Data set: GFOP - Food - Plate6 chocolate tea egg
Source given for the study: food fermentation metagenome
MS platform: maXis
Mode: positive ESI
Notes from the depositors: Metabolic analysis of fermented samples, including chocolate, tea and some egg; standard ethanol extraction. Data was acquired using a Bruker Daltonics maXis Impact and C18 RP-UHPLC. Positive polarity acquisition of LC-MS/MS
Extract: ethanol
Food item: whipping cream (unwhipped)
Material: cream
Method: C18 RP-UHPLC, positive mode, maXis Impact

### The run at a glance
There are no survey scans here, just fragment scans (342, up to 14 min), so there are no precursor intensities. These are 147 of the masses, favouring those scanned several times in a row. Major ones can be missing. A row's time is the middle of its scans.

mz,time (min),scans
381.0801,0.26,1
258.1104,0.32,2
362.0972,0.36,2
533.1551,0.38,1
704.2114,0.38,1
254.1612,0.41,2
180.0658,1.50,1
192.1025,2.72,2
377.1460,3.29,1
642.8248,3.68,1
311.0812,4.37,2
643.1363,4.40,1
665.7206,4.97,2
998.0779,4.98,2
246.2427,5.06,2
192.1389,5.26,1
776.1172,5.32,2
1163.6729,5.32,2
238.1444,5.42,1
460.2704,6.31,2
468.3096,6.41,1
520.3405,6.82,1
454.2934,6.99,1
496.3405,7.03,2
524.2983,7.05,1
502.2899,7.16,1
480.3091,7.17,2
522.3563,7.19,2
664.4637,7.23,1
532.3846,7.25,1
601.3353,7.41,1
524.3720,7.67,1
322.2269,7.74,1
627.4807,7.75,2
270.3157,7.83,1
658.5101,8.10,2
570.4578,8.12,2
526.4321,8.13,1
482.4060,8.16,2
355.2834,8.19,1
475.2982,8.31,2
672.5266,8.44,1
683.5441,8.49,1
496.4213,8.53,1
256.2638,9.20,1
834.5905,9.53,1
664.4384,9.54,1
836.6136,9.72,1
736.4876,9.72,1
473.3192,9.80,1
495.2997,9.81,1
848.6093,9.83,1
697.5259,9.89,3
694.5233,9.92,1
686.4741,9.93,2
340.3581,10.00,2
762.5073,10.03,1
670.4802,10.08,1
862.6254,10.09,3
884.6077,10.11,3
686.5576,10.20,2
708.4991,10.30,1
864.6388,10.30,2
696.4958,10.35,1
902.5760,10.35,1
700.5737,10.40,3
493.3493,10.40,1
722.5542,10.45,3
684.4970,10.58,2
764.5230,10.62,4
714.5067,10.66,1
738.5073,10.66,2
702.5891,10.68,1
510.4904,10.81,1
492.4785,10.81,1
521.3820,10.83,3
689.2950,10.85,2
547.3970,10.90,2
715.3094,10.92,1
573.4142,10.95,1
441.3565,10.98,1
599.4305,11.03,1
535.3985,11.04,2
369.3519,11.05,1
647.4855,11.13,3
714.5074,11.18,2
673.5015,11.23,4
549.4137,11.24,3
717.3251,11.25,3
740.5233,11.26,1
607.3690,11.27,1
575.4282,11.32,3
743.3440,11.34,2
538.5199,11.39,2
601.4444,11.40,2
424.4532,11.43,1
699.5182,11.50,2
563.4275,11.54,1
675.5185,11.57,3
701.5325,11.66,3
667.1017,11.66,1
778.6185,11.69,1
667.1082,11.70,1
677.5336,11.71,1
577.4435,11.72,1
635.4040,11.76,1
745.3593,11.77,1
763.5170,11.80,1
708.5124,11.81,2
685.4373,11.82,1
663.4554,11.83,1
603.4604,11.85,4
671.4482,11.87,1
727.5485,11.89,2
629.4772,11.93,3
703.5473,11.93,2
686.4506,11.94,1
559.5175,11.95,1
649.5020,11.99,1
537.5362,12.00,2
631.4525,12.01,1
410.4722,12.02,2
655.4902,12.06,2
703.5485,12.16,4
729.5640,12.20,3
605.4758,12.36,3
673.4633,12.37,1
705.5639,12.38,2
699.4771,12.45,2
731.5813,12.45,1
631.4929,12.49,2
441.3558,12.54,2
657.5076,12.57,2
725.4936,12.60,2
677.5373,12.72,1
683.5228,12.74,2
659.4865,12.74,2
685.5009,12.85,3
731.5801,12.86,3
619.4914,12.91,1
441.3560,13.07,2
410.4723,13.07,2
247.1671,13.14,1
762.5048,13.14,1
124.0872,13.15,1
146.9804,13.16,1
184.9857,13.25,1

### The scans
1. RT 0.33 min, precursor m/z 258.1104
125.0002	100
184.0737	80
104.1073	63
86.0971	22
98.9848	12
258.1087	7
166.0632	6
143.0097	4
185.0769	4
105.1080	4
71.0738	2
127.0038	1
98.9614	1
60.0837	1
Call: Level 2: Glycero-3-phosphocholine | C8H20NO6P | [M+H]+ | C[N+](C)(C)CCOP(=O)([O-])OCC(O)CO.
Peak assignments: 258.1087 precursor; 184.0737 C5H15NO4P+ phosphocholine head group; 166.0632 C5H13NO3P+ (*P(=O)([O-])OCC[N+](C)(C)C); 125.0002 C2H6O4P+; 104.1073 C5H14NO+ choline; 98.9848 H4O4P+; 86.0971 C5H12N+

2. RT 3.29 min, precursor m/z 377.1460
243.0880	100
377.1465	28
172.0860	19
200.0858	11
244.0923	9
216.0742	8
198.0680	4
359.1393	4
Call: [M+H]+ of Riboflavin (C17H20N4O6); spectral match. Cc1cc2nc3c(=O)[nH]c(=O)nc-3n(CC(O)C(O)C(O)CO)c2cc1C Isomers are not excluded.
Peak assignments: 377.1465 precursor; 243.0880 C12H11N4O2+ (*n1c2nc(=O)[nH]c(=O)c-2nc2cc(C)c(C)cc21)

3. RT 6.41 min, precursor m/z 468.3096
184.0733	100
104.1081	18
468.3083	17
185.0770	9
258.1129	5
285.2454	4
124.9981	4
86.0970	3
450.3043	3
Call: Lipid: LPC 14:0 (C22H46NO7P, [M+H]+).
Peak assignments: 468.3083 precursor; 184.0733 C5H15NO4P+; 104.1081 C5H14NO+

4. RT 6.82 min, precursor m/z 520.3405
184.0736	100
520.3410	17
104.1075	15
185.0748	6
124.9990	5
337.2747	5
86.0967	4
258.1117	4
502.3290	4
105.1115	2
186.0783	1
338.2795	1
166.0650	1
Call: [M+H]+ of LPC 18:2, C26H50NO7P (rule-based lipid annotation).
Peak assignments: 520.3410 precursor; 337.2747 C21H37O3+; 184.0736 C5H15NO4P+; 124.9990 C2H6O4P+; 104.1075 C5H14NO+; 86.0967 C5H12N+

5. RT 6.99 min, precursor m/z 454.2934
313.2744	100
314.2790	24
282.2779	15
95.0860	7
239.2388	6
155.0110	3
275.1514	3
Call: Fragments are those of a lysophosphatidylethanolamine. Mass fits LPE 16:0, C21H44NO7P, as [M+H]+. Branching and the place of the chain on the backbone are not determined.
Peak assignments: 313.2744 C19H37O3+; 95.0860 C7H11+

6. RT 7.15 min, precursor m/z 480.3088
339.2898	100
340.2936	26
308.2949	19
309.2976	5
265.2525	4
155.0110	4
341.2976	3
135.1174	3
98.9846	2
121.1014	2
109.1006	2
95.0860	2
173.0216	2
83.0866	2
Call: Lipid: LPE 18:1 (C23H46NO7P, [M+H]+).
Peak assignments: 339.2898 C21H39O3+; 308.2949 C20H38NO+; 265.2525 C18H33O+; 155.0110 C3H8O5P+

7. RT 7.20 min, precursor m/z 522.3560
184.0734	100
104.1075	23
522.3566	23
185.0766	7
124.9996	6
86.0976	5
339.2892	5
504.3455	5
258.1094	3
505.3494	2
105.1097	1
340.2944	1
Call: LPC 18:1, C26H52NO7P, [M+H]+; lysophosphatidylcholine by its class-specific fragments. The chain is known only by its carbons and double bonds.
Peak assignments: 522.3566 precursor; 504.3455 C26H51NO6P+ loss of H2O; 339.2892 C21H39O3+; 184.0734 C5H15NO4P+; 124.9996 C2H6O4P+; 104.1075 C5H14NO+; 86.0976 C5H12N+

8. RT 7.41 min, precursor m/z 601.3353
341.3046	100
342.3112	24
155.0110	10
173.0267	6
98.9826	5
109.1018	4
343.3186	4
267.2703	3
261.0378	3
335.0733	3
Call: Likely the lipid LPI 18:0 (C27H53O12P, [M+H]+).
Peak assignments: 341.3046 C21H41O3+; 155.0110 C3H8O5P+; 109.1018 C8H13+

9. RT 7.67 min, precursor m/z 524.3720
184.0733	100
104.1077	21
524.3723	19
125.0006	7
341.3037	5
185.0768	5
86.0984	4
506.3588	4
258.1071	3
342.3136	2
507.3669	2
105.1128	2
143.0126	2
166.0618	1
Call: LPC 18:0, C26H54NO7P, [M+H]+; lysophosphatidylcholine by its class-specific fragments. Branching and the place of the chain on the backbone are not determined.
Peak assignments: 524.3723 precursor; 184.0733 C5H15NO4P+; 125.0006 C2H6O4P+; 104.1077 C5H14NO+

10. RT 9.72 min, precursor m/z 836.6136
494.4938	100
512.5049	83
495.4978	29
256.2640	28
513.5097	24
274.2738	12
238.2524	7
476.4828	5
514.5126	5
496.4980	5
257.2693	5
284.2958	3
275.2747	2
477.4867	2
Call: Likely the lipid Hex2Cer 32:0;O2 (C44H85NO13, [M+H]+).
Peak assignments: 512.5049 C32H66NO3+; 494.4938 C32H64NO2+; 476.4828 C32H62NO+; 274.2738 C16H36NO2+; 256.2640 C16H34NO+; 238.2524 C16H32N+

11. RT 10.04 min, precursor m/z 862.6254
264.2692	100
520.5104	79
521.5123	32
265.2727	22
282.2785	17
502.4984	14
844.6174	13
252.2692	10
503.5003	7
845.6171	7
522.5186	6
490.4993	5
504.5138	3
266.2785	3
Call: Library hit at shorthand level: Hex2Cer 18:1;O2/16:0 | C46H87NO13 | [M+H]+.
Peak assignments: 844.6174 C46H86NO12+ loss of H2O; 520.5104 C34H66NO2+; 504.5138 C34H66NO+; 502.4984 C34H64NO+; 490.4993 C33H64NO+; 264.2692 C18H34N+; 252.2692 C17H34N+

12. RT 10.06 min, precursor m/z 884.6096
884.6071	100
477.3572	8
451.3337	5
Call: Appears at about the same time as scan 11, and together they fit one molecule, C46H87NO13, as [M+H]+ there and [M+Na]+ here. A weak lead: Hex2Cer 34:1;O2, C46H87NO13, [M+Na]+. This ion alone may not settle the call.

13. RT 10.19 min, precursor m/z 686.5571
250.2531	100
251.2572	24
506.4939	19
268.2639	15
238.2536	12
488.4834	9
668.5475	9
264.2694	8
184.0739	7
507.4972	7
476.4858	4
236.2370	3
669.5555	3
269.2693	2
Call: A weak lead: HexCer 33:1;O2, C39H75NO8, [M+H]+.
Peak assignments: 668.5475 C39H74NO7+ loss of H2O; 506.4939 C33H64NO2+; 488.4834 C33H62NO+; 268.2639 C17H34NO+; 264.2694 C18H34N+; 250.2531 C17H32N+; 238.2536 C16H32N+

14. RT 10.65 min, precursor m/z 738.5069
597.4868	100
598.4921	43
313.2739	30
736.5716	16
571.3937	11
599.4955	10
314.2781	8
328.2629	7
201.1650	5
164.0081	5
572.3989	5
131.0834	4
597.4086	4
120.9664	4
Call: phosphatidylethanolamine; PE 36:5; C41H72NO8P; [M+H]+.
Peak assignments: 313.2739 C19H37O3+; 201.1650 C15H21+

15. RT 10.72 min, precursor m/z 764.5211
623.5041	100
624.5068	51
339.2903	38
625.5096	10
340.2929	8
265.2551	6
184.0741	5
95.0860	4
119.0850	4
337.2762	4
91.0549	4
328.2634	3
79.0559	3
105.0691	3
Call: PE 38:6, C43H74NO8P, [M+H]+; phosphatidylethanolamine by its class-specific fragments.
Peak assignments: 623.5041 C41H67O4+; 339.2903 C21H39O3+; 119.0850 C9H11+; 95.0860 C7H11+

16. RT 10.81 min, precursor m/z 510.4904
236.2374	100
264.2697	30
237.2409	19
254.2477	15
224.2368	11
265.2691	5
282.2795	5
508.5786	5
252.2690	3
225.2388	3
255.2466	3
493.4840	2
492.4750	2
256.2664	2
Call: Fragments are those of a ceramide. Mass fits Cer 32:1;O2, C32H63NO3, as [M+H]+.
Peak assignments: 282.2795 C18H36NO+; 264.2697 C18H34N+; 254.2477 C16H32NO+; 236.2374 C16H30N+; 224.2368 C15H30N+

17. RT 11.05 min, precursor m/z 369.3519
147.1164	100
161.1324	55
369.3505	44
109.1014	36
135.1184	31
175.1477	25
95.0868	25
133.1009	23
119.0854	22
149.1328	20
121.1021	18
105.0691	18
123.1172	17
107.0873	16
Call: [M+H-H2O]+ of C27H46O; best candidate, uncertain: Cholesterol, CC(C)CCCC(C)C1CCC2C3CC=C4CC(O)CCC4(C)C3CCC12C. Class: Steroids and steroid derivatives.
Possible structures for C27H46O [M+H-H2O]+ (probability): Cholesterol, CC(C)CCCC(C)C1CCC2C3CC=C4CC(O)CCC4(C)C3CCC12C 0.59; other 0.41
Peak assignments: 369.3505 precursor; 175.1477 C13H19+; 161.1324 C12H17+; 149.1328 C11H17+; 147.1164 C11H15+; 133.1009 C10H13+; 123.1172 C9H15+; 121.1021 C9H13+; 119.0854 C9H11+; 109.1014 C8H13+; 105.0691 C8H9+

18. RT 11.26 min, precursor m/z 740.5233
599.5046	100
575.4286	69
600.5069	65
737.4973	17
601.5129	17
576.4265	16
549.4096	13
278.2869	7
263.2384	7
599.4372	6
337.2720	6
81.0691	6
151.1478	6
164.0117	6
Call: [M+H]+ of PE 36:4, C41H74NO8P (rule-based lipid annotation).
Peak assignments: 599.5046 C39H67O4+; 549.4096 C33H58O4P+; 263.2384 C18H31O+; 164.0117 C4H7NO4P+; 151.1478 C11H19+; 81.0691 C6H9+

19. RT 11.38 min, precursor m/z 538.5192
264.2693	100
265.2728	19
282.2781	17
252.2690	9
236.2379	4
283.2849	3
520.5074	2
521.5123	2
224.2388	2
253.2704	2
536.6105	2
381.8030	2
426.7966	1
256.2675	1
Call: [M+H]+ of Cer 18:1;O2/16:0, C34H67NO3 (rule-based lipid annotation).
Peak assignments: 264.2693 C18H34N+; 252.2690 C17H34N+; 236.2379 C16H30N+

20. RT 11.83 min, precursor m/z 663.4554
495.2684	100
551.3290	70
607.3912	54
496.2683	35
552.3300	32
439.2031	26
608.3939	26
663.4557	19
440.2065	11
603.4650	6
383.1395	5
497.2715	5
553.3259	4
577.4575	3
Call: Tris(2,4-di-tert-butylphenyl)phosphate, C42H63O4P, [M+H]+, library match (level 2). SMILES CC(C)(C)c1ccc(OP(=O)(Oc2ccc(C(C)(C)C)cc2C(C)(C)C)Oc2ccc(C(C)(C)C)cc2C(C)(C)C)c(C(C)(C)C)c1. Belongs to Organic acids and derivatives / Organic phosphoric acids and derivatives.
Peak assignments: 663.4557 precursor; 607.3912 C38H56O4P+ loss of C4H8; 551.3290 C34H48O4P+; 495.2684 C30H40O4P+; 439.2031 C26H32O4P+

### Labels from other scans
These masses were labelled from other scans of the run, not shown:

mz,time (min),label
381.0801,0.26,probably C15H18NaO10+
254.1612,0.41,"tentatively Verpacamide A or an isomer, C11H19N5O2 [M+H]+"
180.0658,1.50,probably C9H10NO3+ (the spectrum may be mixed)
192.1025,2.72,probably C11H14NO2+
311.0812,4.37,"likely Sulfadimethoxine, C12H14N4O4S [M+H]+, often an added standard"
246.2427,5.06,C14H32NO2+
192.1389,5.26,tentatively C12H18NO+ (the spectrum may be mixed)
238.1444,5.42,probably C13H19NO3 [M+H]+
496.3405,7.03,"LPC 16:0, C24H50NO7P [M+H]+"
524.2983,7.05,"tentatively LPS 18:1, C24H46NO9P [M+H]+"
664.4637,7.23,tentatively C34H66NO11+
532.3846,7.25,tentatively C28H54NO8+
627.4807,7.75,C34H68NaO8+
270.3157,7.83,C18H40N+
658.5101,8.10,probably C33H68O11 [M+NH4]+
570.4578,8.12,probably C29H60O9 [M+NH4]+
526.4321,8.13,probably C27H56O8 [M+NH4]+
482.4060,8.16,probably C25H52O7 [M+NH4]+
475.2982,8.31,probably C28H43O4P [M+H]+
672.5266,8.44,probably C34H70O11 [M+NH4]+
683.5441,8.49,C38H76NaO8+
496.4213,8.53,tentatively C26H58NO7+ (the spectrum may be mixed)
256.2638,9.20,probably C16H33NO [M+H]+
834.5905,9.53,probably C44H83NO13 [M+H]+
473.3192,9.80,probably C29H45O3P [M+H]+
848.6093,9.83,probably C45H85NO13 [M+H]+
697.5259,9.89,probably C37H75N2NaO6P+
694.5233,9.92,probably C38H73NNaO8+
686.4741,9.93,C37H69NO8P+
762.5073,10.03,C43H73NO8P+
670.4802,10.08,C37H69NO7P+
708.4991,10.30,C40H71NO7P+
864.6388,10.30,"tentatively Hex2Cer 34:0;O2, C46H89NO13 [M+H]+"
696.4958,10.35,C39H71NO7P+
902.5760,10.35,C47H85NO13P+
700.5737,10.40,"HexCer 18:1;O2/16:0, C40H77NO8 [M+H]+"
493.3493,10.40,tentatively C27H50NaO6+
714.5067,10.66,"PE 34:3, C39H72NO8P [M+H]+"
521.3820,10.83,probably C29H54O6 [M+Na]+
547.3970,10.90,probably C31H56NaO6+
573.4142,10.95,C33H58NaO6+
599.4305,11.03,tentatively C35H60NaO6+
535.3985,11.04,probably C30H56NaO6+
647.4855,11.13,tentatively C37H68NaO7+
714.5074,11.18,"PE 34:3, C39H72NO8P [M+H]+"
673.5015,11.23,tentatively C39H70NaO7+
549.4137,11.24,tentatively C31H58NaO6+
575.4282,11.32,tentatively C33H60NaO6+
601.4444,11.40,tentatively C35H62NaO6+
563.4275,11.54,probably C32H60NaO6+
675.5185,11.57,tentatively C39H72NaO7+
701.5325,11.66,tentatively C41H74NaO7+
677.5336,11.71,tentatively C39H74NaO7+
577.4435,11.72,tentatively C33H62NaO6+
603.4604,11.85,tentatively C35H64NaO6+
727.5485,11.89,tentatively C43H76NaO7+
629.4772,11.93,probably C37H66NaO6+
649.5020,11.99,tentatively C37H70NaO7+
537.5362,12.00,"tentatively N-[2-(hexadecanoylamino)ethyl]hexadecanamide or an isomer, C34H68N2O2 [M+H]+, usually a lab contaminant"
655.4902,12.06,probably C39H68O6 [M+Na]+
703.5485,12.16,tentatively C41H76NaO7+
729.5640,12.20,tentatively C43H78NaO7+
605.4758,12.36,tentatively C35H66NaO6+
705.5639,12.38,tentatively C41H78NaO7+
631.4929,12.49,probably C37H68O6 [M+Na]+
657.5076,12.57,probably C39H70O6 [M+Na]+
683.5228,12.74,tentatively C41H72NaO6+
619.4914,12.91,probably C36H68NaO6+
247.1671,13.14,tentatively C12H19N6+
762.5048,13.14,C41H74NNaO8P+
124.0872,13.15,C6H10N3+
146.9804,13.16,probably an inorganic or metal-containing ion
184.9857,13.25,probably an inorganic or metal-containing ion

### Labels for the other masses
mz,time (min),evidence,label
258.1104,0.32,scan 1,"putatively Glycero-3-phosphocholine, C8H20NO6P [M+H]+"
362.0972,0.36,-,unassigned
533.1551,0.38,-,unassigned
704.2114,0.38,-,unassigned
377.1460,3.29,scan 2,"putatively Riboflavin, C17H20N4O6 [M+H]+"
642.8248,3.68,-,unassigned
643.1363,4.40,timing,"probably [2M+Na]+ of the molecule that gives 311.0812 (likely Sulfadimethoxine), often an added standard"
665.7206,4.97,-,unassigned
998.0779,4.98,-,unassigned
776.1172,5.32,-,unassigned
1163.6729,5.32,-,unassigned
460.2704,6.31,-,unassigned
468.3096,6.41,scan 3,"LPC 14:0, C22H46NO7P [M+H]+"
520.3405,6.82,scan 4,"LPC 18:2, C26H50NO7P [M+H]+"
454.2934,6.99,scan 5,"LPE 16:0, C21H44NO7P [M+H]+"
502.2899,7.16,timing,probably [M+Na]+ of the molecule that gives 480.3091 (LPE 18:1)
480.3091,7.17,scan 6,"LPE 18:1, C23H46NO7P [M+H]+"
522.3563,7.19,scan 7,"LPC 18:1, C26H52NO7P [M+H]+"
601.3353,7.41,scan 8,"likely LPI 18:0, C27H53O12P [M+H]+"
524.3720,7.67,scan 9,"LPC 18:0, C26H54NO7P [M+H]+"
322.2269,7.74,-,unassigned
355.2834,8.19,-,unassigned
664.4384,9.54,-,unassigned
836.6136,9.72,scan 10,"likely Hex2Cer 32:0;O2, C44H85NO13 [M+H]+"
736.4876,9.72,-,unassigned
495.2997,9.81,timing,probably [M+Na]+ of the molecule that gives 473.3192 (C29H45O3P)
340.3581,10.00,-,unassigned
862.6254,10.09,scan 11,"putatively Hex2Cer 18:1;O2/16:0, C46H87NO13 [M+H]+"
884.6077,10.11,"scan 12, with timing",probably [M+Na]+ of the molecule that gives 862.6254 (putatively Hex2Cer 18:1;O2/16:0)
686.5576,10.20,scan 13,"tentatively HexCer 33:1;O2, C39H75NO8 [M+H]+"
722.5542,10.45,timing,probably [M+Na]+ of the molecule that gives 700.5737 (HexCer 18:1;O2/16:0)
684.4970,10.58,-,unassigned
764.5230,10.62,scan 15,"PE 38:6, C43H74NO8P [M+H]+"
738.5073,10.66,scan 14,"PE 36:5, C41H72NO8P [M+H]+"
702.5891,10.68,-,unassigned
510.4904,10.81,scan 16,"Cer 32:1;O2, C32H63NO3 [M+H]+"
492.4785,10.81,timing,probably [M+H-H2O]+ of the molecule that gives 510.4904 (Cer 32:1;O2)
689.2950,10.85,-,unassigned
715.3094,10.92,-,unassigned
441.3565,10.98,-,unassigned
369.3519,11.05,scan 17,"tentatively Cholesterol, C27H46O [M+H-H2O]+"
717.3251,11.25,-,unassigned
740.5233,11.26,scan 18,"PE 36:4, C41H74NO8P [M+H]+"
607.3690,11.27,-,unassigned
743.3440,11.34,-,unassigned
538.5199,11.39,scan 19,"Cer 18:1;O2/16:0, C34H67NO3 [M+H]+"
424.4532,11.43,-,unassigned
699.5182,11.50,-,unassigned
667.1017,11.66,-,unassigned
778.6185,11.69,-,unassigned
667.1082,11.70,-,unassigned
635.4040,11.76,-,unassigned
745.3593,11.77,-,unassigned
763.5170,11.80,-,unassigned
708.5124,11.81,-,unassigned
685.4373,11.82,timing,"probably [M+Na]+ of the molecule that gives 663.4554 (putatively Tris(2,4-di-tert-butylphenyl)phosphate), usually a lab contaminant"
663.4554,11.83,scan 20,"putatively Tris(2,4-di-tert-butylphenyl)phosphate, C42H63O4P [M+H]+, usually a lab contaminant"
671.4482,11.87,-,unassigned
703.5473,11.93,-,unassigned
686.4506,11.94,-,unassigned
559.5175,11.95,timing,"probably [M+Na]+ of the molecule that gives 537.5362 (tentatively N-[2-(hexadecanoylamino)ethyl]hexadecanamide or an isomer), usually a lab contaminant"
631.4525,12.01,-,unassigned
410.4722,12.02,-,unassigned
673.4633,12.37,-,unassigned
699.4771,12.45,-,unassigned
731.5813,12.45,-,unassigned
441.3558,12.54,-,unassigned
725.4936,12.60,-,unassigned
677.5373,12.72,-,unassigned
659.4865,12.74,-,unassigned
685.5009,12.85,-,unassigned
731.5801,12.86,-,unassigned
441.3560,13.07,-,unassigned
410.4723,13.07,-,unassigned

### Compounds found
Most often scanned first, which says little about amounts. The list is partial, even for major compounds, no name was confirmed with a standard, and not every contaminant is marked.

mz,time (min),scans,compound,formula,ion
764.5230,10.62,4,PE 38:6,C43H74NO8P,[M+H]+
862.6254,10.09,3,putatively Hex2Cer 18:1;O2/16:0,C46H87NO13,[M+H]+
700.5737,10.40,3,HexCer 18:1;O2/16:0,C40H77NO8,[M+H]+
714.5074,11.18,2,PE 34:3,C39H72NO8P,[M+H]+
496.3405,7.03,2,LPC 16:0,C24H50NO7P,[M+H]+
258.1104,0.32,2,putatively Glycero-3-phosphocholine,C8H20NO6P,[M+H]+
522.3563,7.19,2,LPC 18:1,C26H52NO7P,[M+H]+
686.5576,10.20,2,tentatively HexCer 33:1;O2,C39H75NO8,[M+H]+
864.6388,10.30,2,tentatively Hex2Cer 34:0;O2,C46H89NO13,[M+H]+
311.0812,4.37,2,"likely Sulfadimethoxine, often an added standard",C12H14N4O4S,[M+H]+
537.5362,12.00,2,"tentatively N-[2-(hexadecanoylamino)ethyl]hexadecanamide or an isomer, usually a lab contaminant",C34H68N2O2,[M+H]+
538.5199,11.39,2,Cer 18:1;O2/16:0,C34H67NO3,[M+H]+
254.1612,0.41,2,tentatively Verpacamide A or an isomer,C11H19N5O2,[M+H]+
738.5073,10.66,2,PE 36:5,C41H72NO8P,[M+H]+
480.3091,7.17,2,LPE 18:1,C23H46NO7P,[M+H]+
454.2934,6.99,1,LPE 16:0,C21H44NO7P,[M+H]+
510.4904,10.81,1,Cer 32:1;O2,C32H63NO3,[M+H]+
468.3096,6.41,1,LPC 14:0,C22H46NO7P,[M+H]+
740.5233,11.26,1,PE 36:4,C41H74NO8P,[M+H]+
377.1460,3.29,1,putatively Riboflavin,C17H20N4O6,[M+H]+
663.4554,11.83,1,"putatively Tris(2,4-di-tert-butylphenyl)phosphate, usually a lab contaminant",C42H63O4P,[M+H]+
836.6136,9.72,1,likely Hex2Cer 32:0;O2,C44H85NO13,[M+H]+
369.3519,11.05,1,tentatively Cholesterol,C27H46O,[M+H-H2O]+
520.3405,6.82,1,LPC 18:2,C26H50NO7P,[M+H]+
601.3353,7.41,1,likely LPI 18:0,C27H53O12P,[M+H]+
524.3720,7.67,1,LPC 18:0,C26H54NO7P,[M+H]+
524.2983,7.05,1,tentatively LPS 18:1,C24H46NO9P,[M+H]+